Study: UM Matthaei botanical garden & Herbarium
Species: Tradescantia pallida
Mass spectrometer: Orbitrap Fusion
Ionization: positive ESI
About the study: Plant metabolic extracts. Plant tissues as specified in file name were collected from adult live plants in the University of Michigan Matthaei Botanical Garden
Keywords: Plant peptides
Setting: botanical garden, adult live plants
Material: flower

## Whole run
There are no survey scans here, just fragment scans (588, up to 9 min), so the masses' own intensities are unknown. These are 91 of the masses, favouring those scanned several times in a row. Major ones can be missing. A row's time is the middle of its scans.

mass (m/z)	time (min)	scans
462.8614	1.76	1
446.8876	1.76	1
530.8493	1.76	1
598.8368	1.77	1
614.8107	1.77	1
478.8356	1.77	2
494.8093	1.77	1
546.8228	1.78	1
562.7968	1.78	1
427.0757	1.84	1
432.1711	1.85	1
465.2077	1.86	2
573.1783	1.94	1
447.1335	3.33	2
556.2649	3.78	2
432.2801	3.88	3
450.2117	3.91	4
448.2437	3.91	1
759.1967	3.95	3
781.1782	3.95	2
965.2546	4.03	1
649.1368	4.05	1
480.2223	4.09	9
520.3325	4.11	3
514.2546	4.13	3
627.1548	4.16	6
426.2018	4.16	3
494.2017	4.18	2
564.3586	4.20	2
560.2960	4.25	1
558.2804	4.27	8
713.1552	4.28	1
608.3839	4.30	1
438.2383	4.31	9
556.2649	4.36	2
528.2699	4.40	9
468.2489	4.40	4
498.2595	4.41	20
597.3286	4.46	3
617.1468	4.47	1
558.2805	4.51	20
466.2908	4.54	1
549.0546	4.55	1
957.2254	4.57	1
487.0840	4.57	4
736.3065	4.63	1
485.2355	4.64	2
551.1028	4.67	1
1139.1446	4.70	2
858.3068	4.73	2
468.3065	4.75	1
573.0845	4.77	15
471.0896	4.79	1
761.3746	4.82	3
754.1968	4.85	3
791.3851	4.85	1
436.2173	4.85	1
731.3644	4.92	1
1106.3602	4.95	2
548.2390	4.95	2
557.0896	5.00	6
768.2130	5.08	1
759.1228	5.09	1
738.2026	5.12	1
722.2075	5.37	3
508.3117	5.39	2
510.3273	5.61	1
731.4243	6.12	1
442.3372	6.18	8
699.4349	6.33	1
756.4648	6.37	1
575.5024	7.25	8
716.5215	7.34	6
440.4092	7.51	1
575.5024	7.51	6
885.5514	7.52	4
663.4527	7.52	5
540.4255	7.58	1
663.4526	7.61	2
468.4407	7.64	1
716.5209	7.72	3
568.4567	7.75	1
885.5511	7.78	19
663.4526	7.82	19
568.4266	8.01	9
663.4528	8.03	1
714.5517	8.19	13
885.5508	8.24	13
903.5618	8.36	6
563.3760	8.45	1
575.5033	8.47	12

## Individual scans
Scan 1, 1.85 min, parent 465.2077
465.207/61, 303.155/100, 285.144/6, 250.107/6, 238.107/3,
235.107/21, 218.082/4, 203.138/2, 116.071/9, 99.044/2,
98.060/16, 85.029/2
Tentatively COC1=C(NC(CCC(N)=O)COC2OC(CO)C(O)C(O)C2O)CC(O)(CO)CC1=O or a related isomer (C19H32N2O11, [M+H]+).
Assigned peaks: 465.207 C19H33N2O11+ (precursor); 303.155 C13H23N2O6+; 285.144 C13H21N2O5+; 250.107 C13H16NO4+; 235.107 C12H15N2O3+; 116.071 C5H10NO2+; 98.060 C5H8NO+
Structure candidates for C19H32N2O11 [M+H]+, most likely first: COC1=C(NC(CCC(N)=O)COC2OC(CO)C(O)C(O)C2O)CC(O)(CO)CC1=O, p=0.38; COC1=C(NC(CCC(N)=O)COC2C(CO)OC(O)C(O)C2O)CC(O)(CO)CC1=O, p=0.18; COC1=C(NC(CO)CCC(N)=O)CC(CO)(OC2C(CO)OC(O)C(O)C2O)CC1=O, p=0.03; not listed, p=0.41

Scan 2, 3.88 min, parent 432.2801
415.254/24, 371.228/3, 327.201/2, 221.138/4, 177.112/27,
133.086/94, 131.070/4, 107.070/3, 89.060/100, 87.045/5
[M+NH4]+ of C18H38O10, probably Nonaethylene glycol, OCCOCCOCCOCCOCCOCCOCCOCCOCCO.
Assigned peaks: 415.254 C18H39O10+; 221.138 C10H21O5+; 177.112 C8H17O4+; 133.086 C6H13O3+; 89.060 C4H9O2+; 87.045 C4H7O2+
Structure candidates for C18H38O10 [M+NH4]+, most likely first: Nonaethylene glycol, OCCOCCOCCOCCOCCOCCOCCOCCOCCO, p=0.88; not listed, p=0.12

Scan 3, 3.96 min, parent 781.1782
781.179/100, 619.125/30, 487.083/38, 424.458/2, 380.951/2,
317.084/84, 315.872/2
Tentatively O=c1c(OC2OC(CO)C(O)C(O)C2OC2OCC(O)C(O)C2O)c(-c2ccc(O)c(O)c2)oc2cc(OC3OC(CO)C(O)C(O)C3O)cc(O)c12 or a related isomer (C32H38O21, [M+Na]+). Likely class: Flavonoids.
Assigned peaks: 781.179 C32H38NaO21+ (precursor); 619.125 C26H28NaO16+; 487.083 C21H20NaO12+; 317.084 C11H18NaO9+

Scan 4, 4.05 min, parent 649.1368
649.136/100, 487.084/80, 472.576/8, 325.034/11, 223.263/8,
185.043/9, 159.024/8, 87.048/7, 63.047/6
[M+Na]+ of C27H30O17; probably Quercetin 3-O-sophoroside, O=c1c(OC2OC(CO)C(O)C(O)C2OC2OC(CO)C(O)C(O)C2O)c(-c2ccc(O)c(O)c2)oc2cc(O)cc(O)c12 or a near isomer. Likely class: Flavonoids. A better scan would help confirm this.
Assigned peaks: 649.136 C27H30NaO17+ (precursor); 487.084 C21H20NaO12+; 325.034 C17H9O7+

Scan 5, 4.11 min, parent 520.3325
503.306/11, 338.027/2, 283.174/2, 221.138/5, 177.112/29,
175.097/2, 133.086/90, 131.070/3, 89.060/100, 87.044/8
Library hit: undecaethylene glycol; C22H46O12; [M+NH4]+; OCCOCCOCCOCCOCCOCCOCCOCCOCCOCCOCCO. No standard was run, so an isomer is possible.
Assigned peaks: 503.306 C22H47O12+; 221.138 C10H21O5+; 177.112 C8H17O4+; 175.097 C8H15O4+; 133.086 C6H13O3+; 131.070 C6H11O3+; 89.060 C4H9O2+; 87.044 C4H7O2+

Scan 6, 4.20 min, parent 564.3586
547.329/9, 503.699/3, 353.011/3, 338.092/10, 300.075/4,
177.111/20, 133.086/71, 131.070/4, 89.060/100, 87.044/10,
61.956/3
Formula C24H50O13, ion [M+NH4]+. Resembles dodecaethylene glycol (C(COCCOCCOCCOCCOCCOCCO)OCCOCCOCCOCCOCCO) but not peak for peak; possibly an isomer.
Assigned peaks: 177.111 C8H17O4+; 133.086 C6H13O3+; 131.070 C6H11O3+; 89.060 C4H9O2+; 87.044 C4H7O2+

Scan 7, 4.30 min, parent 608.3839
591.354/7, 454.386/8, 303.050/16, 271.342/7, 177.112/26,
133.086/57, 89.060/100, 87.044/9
C26H54O14, seen as [M+NH4]+; assigned to HO-PEG13-OH, OCCOCCOCCOCCOCCOCCOCCOCCOCCOCCOCCOCCOCCO. Likely class: Organooxygen compounds.
Assigned peaks: 177.112 C8H17O4+; 133.086 C6H13O3+; 89.060 C4H9O2+; 87.044 C4H7O2+
Structure candidates for C26H54O14 [M+NH4]+, most likely first: HO-PEG13-OH, OCCOCCOCCOCCOCCOCCOCCOCCOCCOCCOCCOCCOCCO, p=0.95; not listed, p=0.05

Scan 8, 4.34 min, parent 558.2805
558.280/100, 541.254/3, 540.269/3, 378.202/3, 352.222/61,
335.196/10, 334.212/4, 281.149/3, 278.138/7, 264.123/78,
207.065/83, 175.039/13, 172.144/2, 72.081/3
[M+H]+ of C29H39N3O8; best candidate, uncertain: N(1),N(8)-bis(sinapoyl)-spermidine, COc1cc(C=CC(=O)NCCCCNCCCNC(=O)C=Cc2cc(OC)c(O)c(OC)c2)cc(OC)c1O.
Assigned peaks: 558.280 C29H40N3O8+ (precursor); 352.222 C18H30N3O4+; 335.196 C18H27N2O4+; 334.212 C18H28N3O3+; 281.149 C14H21N2O4+; 278.138 C15H20NO4+; 264.123 C14H18NO4+; 207.065 C11H11O4+; 175.039 C10H7O3+
Structure candidates for C29H39N3O8 [M+H]+, most likely first: N(1),N(8)-bis(sinapoyl)-spermidine, COc1cc(C=CC(=O)NCCCCNCCCNC(=O)C=Cc2cc(OC)c(O)c(OC)c2)cc(OC)c1O, p=0.55; COc1cc(C=CC(=O)NCCCCN(CCCN)C(=O)C=Cc2cc(OC)c(O)c(OC)c2)cc(OC)c1O, p=0.11; COc1cc(C=CC(=O)NCCCN(CCCCN)C(=O)C=Cc2cc(OC)c(O)c(OC)c2)cc(OC)c1O, p=0.09; not listed, p=0.25

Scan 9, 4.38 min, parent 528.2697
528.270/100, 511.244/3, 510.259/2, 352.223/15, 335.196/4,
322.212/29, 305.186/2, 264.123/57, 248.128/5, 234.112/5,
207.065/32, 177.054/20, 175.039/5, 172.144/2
Tentatively COc1cc(C=CC(=O)N(CCCCN)CCCNC(=O)C=Cc2cc(OC)c(O)c(OC)c2)ccc1O or a related isomer (C28H37N3O7, [M+H]+).
Assigned peaks: 528.270 C28H38N3O7+ (precursor); 511.244 C28H35N2O7+; 352.223 C18H30N3O4+; 335.196 C18H27N2O4+; 322.212 C17H28N3O3+; 264.123 C14H18NO4+; 248.128 C14H18NO3+; 234.112 C13H16NO3+; 207.065 C11H11O4+; 177.054 C10H9O3+; 175.039 C10H7O3+
Structure candidates for C28H37N3O7 [M+H]+, most likely first: COc1cc(C=CC(=O)N(CCCCN)CCCNC(=O)C=Cc2cc(OC)c(O)c(OC)c2)ccc1O, p=0.24; COc1cc(C=CC(=O)NCCCCNCCCNC(=O)C=Cc2cc(OC)c(O)c(OC)c2)ccc1O, p=0.14; COc1cc(C=CC(=O)NCCCCN(CCCN)C(=O)C=Cc2cc(OC)c(O)c(OC)c2)ccc1O, p=0.09; COc1cc(C=CC(=O)NCCCNCCCCNC(=O)C=Cc2cc(OC)c(O)c(OC)c2)ccc1O, p=0.06; COc1cc(C=CC(=O)NCCCN(CCCCN)C(=O)C=Cc2cc(OC)c(O)c(OC)c2)ccc1O, p=0.06; not listed, p=0.41

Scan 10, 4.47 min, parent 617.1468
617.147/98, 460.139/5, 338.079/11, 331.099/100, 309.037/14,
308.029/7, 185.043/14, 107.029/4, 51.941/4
[M+Na]+ of C27H30O15; probably kaempferol-3-O-rutinoside, CC1OC(OCC2OC(Oc3c(-c4ccc(O)cc4)oc4cc(O)cc(O)c4c3=O)C(O)C(O)C2O)C(O)C(O)C1O or a near isomer.
Assigned peaks: 617.147 C27H30NaO15+ (precursor); 338.079 C19H14O6+•; 331.099 C12H20NaO9+; 309.037 C15H10NaO6+; 185.043 C6H10NaO5+

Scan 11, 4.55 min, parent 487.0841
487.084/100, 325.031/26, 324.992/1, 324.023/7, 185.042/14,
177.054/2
Tentatively Hyperoside, O=c1c(OC2OC(CO)C(O)C(O)C2O)c(-c2ccc(O)c(O)c2)oc2cc(O)cc(O)c12 or a related isomer (C21H20O12, [M+Na]+). Likely class: Flavonoids.
Assigned peaks: 487.084 C21H20NaO12+ (precursor); 325.031 C15H10NaO7+; 324.023 C15H9NaO7+•; 185.042 C6H10NaO5+; 177.054 C10H9O3+

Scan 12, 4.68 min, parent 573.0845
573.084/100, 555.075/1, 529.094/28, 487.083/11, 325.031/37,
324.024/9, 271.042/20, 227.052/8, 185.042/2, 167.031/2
Tentative: Quercetin 3-O-malonylglucoside (C24H22O15, [M+Na]+), C1(Oc2c(-c3ccc(O)c(O)c3)oc3cc(O)cc(O)c3c2=O)OC(COC(=O)CC(=O)O)C(O)C(O)C1O, or a close isomer.
Assigned peaks: 573.084 C24H22NaO15+ (precursor); 555.075 C24H20NaO14+; 529.094 C23H22NaO13+; 487.083 C21H20NaO12+; 325.031 C15H10NaO7+; 324.024 C15H9NaO7+•; 271.042 C9H12NaO8+; 227.052 C8H12NaO6+; 185.042 C6H10NaO5+; 167.031 C6H8NaO4+

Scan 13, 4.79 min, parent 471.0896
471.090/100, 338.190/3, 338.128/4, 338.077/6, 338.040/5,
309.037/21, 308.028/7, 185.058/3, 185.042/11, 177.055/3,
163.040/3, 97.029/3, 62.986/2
[M+Na]+ of C21H20O11; probably Kaempferol-3-O-glucoside, O=c1c(OC2OC(CO)C(O)C(O)C2O)c(-c2ccc(O)cc2)oc2cc(O)cc(O)c12 or a near isomer. Likely class: Flavonoids.
Assigned peaks: 471.090 C21H20NaO11+ (precursor); 338.077 C17H15NaO6+•; 338.040 C16H11NaO7+•; 309.037 C15H10NaO6+; 308.028 C15H9NaO6+•; 185.058 C10H10NaO2+; 185.042 C6H10NaO5+; 177.055 C10H9O3+; 163.040 C9H7O3+; 97.029 C5H5O2+

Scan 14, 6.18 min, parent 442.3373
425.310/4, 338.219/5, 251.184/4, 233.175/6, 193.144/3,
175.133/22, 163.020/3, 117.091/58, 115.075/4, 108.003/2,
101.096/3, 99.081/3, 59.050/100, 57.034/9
[M+NH4]+ of C21H44O8, probably PPG (7), CC(O)COC(C)COC(C)COC(C)COC(C)COC(C)COC(C)CO. Likely class: Organooxygen compounds.
Assigned peaks: 251.184 C12H27O5+; 233.175 C12H25O4+; 175.133 C9H19O3+; 117.091 C6H13O2+; 115.075 C6H11O2+; 59.050 C3H7O+; 57.034 C3H5O+
Structure candidates for C21H44O8 [M+NH4]+, most likely first: PPG (7), CC(O)COC(C)COC(C)COC(C)COC(C)COC(C)COC(C)CO, p=0.86; CC(O)COCC(C)OCC(C)OCC(C)OCC(C)OCC(C)OCC(C)O, p=0.03; not listed, p=0.11

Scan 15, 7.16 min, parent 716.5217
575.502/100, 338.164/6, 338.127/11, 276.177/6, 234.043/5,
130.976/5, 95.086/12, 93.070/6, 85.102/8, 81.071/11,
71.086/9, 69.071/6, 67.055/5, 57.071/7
PE 34:2, C39H74NO8P, [M+H]+; phosphatidylethanolamine by its class-specific fragments.
Assigned peaks: 575.502 C37H67O4+; 338.127 C17H23O5P+•; 95.086 C7H11+; 93.070 C7H9+; 85.102 C6H13+; 81.071 C6H9+; 71.086 C5H11+; 69.071 C5H9+; 67.055 C5H7+; 57.071 C4H9+

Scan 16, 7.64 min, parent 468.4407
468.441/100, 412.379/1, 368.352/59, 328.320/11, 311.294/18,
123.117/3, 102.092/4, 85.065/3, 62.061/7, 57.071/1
[M+H]+ of C29H57NO3; probably CCCCCCCCCCCCCCCCCC(=O)OCCN1C(C)(C)CC(O)CC1(C)C or a near isomer. Likely class: Fatty Acyls.
Assigned peaks: 468.441 C29H58NO3+ (precursor); 368.352 C23H46NO2+; 328.320 C20H42NO2+; 311.294 C20H39O2+; 123.117 C9H15+; 102.092 C5H12NO+; 85.065 C5H9O+; 62.061 C2H8NO+

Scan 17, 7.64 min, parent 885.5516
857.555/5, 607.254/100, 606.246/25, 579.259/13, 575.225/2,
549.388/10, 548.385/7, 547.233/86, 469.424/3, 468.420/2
Tentatively Pheophytin-b, C=Cc1c(C)c2cc3nc(c4c5[nH]c(cc6nc(cc1[nH]2)C(C=O)=C6CC)c(C)c5C(=O)C4C(=O)OC)C(CCC(=O)OCC=C(C)CCCC(C)CCCC(C)CCCC(C)C)C3C or a related isomer (C55H72N4O6, [M+H]+). Likely class: Tetrapyrroles and derivatives.
Assigned peaks: 857.555 C54H73N4O5+; 607.254 C35H35N4O6+; 606.246 C35H34N4O6+•; 579.259 C34H35N4O5+; 549.388 C31H53N2O6+; 548.385 C34H50N3O3+; 547.233 C33H31N4O4+

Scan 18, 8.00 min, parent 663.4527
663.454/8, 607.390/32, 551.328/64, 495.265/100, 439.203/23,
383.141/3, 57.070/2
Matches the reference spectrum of Tris(2,4-di-tert-butylphenyl)phosphate. Formula C42H63O4P, ion [M+H]+, structure c1(C(C)(C)C)cc(C(C)(C)C)ccc1OP(=O)(Oc1ccc(C(C)(C)C)cc1C(C)(C)C)Oc1ccc(C(C)(C)C)cc1C(C)(C)C.
Assigned peaks: 663.454 C42H64O4P+ (precursor); 607.390 C38H56O4P+; 551.328 C34H48O4P+; 495.265 C30H40O4P+; 439.203 C26H32O4P+; 383.141 C22H24O4P+

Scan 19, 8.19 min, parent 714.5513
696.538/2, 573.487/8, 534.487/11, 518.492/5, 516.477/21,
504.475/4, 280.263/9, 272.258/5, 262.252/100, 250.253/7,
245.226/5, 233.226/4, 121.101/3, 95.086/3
Tentatively the lipid HexCer 34:2;O3 (C40H75NO9, [M+H]+).
Assigned peaks: 573.487 C37H65O4+; 534.487 C34H64NO3+; 518.492 C34H64NO2+; 516.477 C34H62NO2+; 280.263 C18H34NO+; 272.258 C16H34NO2+; 262.252 C18H32N+; 250.253 C17H32N+; 245.226 C18H29+; 233.226 C17H29+

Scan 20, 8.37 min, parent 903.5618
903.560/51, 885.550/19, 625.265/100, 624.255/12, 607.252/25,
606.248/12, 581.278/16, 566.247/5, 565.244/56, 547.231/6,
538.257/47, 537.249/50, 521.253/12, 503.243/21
Tentatively C=Cc1c(C)c2cc3nc(c4c5nc(cc6[nH]c(cc1[nH]2)c(C)c6CC)C(C)=C5C(=O)OC4(O)C(=O)OC)C(CCC(=O)OCC=C(C)CCCC(C)CCCC(C)CCCC(C)C)C3C or a related isomer (C55H74N4O7, [M+H]+). Likely class: Tetrapyrroles and derivatives.
Assigned peaks: 903.560 C55H75N4O7+ (precursor); 885.550 C55H73N4O6+; 625.265 C35H37N4O7+; 606.248 C37H36NO7+; 581.278 C34H37N4O5+; 565.244 C33H33N4O5+; 537.249 C32H33N4O4+

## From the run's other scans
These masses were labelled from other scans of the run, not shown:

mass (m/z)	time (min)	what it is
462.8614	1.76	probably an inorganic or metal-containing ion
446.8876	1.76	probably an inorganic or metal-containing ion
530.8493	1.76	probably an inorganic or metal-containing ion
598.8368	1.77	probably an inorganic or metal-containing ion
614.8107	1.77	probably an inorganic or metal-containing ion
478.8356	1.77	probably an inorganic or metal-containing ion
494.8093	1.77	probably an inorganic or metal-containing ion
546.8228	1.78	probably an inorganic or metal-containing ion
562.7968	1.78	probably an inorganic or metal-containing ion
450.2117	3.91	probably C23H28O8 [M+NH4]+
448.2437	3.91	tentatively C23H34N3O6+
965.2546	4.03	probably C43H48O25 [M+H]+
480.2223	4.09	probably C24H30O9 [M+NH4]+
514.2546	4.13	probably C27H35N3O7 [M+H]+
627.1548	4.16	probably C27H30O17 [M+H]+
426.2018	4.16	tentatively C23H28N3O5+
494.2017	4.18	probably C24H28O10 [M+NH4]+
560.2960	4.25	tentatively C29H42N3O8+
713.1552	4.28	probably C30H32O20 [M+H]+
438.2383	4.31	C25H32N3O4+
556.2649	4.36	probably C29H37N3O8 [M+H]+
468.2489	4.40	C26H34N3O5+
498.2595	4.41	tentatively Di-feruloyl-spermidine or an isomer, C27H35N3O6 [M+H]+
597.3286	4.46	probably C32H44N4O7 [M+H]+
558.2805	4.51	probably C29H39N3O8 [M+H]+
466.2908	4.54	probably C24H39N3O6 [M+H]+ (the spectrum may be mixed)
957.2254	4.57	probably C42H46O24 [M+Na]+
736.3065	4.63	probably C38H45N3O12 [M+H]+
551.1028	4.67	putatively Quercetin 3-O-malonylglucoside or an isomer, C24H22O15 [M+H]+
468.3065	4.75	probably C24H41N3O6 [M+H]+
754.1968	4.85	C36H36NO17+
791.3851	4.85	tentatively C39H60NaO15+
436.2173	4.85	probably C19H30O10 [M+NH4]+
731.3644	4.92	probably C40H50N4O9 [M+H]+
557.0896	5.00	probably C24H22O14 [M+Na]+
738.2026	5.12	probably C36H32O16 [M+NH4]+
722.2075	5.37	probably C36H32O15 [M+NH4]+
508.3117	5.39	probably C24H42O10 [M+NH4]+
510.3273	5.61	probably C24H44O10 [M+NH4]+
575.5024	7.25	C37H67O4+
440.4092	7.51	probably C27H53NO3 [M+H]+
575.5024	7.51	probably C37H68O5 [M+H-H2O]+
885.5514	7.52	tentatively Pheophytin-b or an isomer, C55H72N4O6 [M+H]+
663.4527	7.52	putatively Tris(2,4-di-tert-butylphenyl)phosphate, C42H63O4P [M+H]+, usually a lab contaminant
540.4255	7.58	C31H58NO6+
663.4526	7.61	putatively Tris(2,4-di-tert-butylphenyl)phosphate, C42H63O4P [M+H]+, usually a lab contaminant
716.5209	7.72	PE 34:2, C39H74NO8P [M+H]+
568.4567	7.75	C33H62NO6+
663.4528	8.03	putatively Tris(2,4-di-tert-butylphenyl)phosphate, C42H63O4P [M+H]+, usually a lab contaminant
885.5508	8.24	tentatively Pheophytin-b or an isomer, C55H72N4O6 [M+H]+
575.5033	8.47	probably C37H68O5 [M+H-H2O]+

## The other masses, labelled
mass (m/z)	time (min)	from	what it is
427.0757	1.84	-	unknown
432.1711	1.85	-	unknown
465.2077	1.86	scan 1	tentatively COC1=C(NC(CCC(N)=O)COC2OC(CO)C(O)C(O)C2O)CC(O)(CO)CC1=O or an isomer, C19H32N2O11 [M+H]+
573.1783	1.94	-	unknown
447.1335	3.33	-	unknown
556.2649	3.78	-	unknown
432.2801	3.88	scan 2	likely Nonaethylene glycol, C18H38O10 [M+NH4]+, usually a lab contaminant
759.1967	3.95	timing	probably [M+H]+ of the molecule that gives 781.1782 (C32H38O21)
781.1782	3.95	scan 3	tentatively O=c1c(OC2OC(CO)C(O)C(O)C2OC2OCC(O)C(O)C2O)c(-c2ccc(O)c(O)c2)oc2cc(OC3OC(CO)C(O)C(O)C3O)cc(O)c12 or an isomer, C32H38O21 [M+Na]+
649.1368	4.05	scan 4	likely Quercetin 3-O-sophoroside or an isomer, C27H30O17 [M+Na]+
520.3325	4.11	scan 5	putatively undecaethylene glycol, C22H46O12 [M+NH4]+, usually a lab contaminant
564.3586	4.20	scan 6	tentatively dodecaethylene glycol or an isomer, C24H50O13 [M+NH4]+, usually a lab contaminant
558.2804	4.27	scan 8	tentatively N(1),N(8)-bis(sinapoyl)-spermidine, C29H39N3O8 [M+H]+
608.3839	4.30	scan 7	HO-PEG13-OH, C26H54O14 [M+NH4]+, usually a lab contaminant
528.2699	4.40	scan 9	tentatively COc1cc(C=CC(=O)N(CCCCN)CCCNC(=O)C=Cc2cc(OC)c(O)c(OC)c2)ccc1O or an isomer, C28H37N3O7 [M+H]+
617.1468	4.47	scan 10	likely kaempferol-3-O-rutinoside or an isomer, C27H30O15 [M+Na]+
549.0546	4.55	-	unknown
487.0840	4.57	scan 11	tentatively Hyperoside or an isomer, C21H20O12 [M+Na]+
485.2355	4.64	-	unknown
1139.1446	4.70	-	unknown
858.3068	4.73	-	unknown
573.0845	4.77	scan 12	tentatively Quercetin 3-O-malonylglucoside or an isomer, C24H22O15 [M+Na]+
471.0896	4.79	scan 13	likely Kaempferol-3-O-glucoside or an isomer, C21H20O11 [M+Na]+
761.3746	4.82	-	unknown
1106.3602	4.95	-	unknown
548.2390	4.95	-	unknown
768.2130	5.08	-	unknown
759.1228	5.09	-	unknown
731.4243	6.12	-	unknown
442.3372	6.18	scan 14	likely PPG (7), C21H44O8 [M+NH4]+, usually a lab contaminant
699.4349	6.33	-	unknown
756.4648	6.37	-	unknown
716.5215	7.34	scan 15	PE 34:2, C39H74NO8P [M+H]+
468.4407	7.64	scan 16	likely CCCCCCCCCCCCCCCCCC(=O)OCCN1C(C)(C)CC(O)CC1(C)C or an isomer, C29H57NO3 [M+H]+, usually a lab contaminant
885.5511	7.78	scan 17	tentatively Pheophytin-b or an isomer, C55H72N4O6 [M+H]+
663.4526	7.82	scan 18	putatively Tris(2,4-di-tert-butylphenyl)phosphate, C42H63O4P [M+H]+, usually a lab contaminant
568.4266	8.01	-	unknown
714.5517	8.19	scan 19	tentatively HexCer 34:2;O3, C40H75NO9 [M+H]+
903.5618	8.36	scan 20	tentatively C=Cc1c(C)c2cc3nc(c4c5nc(cc6[nH]c(cc1[nH]2)c(C)c6CC)C(C)=C5C(=O)OC4(O)C(=O)OC)C(CCC(=O)OCC=C(C)CCCC(C)CCCC(C)CCCC(C)C)C3C or an isomer, C55H74N4O7 [M+H]+
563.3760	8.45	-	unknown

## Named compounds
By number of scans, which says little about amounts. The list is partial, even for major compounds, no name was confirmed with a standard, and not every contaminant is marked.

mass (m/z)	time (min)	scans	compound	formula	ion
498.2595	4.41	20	tentatively Di-feruloyl-spermidine or an isomer	C27H35N3O6	[M+H]+
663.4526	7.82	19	putatively Tris(2,4-di-tert-butylphenyl)phosphate, usually a lab contaminant	C42H63O4P	[M+H]+
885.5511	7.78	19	tentatively Pheophytin-b or an isomer	C55H72N4O6	[M+H]+
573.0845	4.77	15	tentatively Quercetin 3-O-malonylglucoside or an isomer	C24H22O15	[M+Na]+
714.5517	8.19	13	tentatively HexCer 34:2;O3	C40H75NO9	[M+H]+
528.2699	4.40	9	tentatively COc1cc(C=CC(=O)N(CCCCN)CCCNC(=O)C=Cc2cc(OC)c(O)c(OC)c2)ccc1O or an isomer	C28H37N3O7	[M+H]+
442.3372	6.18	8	likely PPG (7), usually a lab contaminant	C21H44O8	[M+NH4]+
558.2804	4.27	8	tentatively N(1),N(8)-bis(sinapoyl)-spermidine	C29H39N3O8	[M+H]+
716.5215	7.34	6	PE 34:2	C39H74NO8P	[M+H]+
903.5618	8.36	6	tentatively C=Cc1c(C)c2cc3nc(c4c5nc(cc6[nH]c(cc1[nH]2)c(C)c6CC)C(C)=C5C(=O)OC4(O)C(=O)OC)C(CCC(=O)OCC=C(C)CCCC(C)CCCC(C)CCCC(C)C)C3C or an isomer	C55H74N4O7	[M+H]+
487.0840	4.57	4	tentatively Hyperoside or an isomer	C21H20O12	[M+Na]+
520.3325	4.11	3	putatively undecaethylene glycol, usually a lab contaminant	C22H46O12	[M+NH4]+
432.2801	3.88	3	likely Nonaethylene glycol, usually a lab contaminant	C18H38O10	[M+NH4]+
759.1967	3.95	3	tentatively O=c1c(OC2OC(CO)C(O)C(O)C2OC2OCC(O)C(O)C2O)c(-c2ccc(O)c(O)c2)oc2cc(OC3OC(CO)C(O)C(O)C3O)cc(O)c12 or an isomer	C32H38O21	probably [M+H]+
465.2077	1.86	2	tentatively COC1=C(NC(CCC(N)=O)COC2OC(CO)C(O)C(O)C2O)CC(O)(CO)CC1=O or an isomer	C19H32N2O11	[M+H]+
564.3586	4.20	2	tentatively dodecaethylene glycol or an isomer, usually a lab contaminant	C24H50O13	[M+NH4]+
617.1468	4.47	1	likely kaempferol-3-O-rutinoside or an isomer	C27H30O15	[M+Na]+
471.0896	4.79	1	likely Kaempferol-3-O-glucoside or an isomer	C21H20O11	[M+Na]+
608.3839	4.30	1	HO-PEG13-OH, usually a lab contaminant	C26H54O14	[M+NH4]+
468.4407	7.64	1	likely CCCCCCCCCCCCCCCCCC(=O)OCCN1C(C)(C)CC(O)CC1(C)C or an isomer, usually a lab contaminant	C29H57NO3	[M+H]+
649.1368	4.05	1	likely Quercetin 3-O-sophoroside or an isomer	C27H30O17	[M+Na]+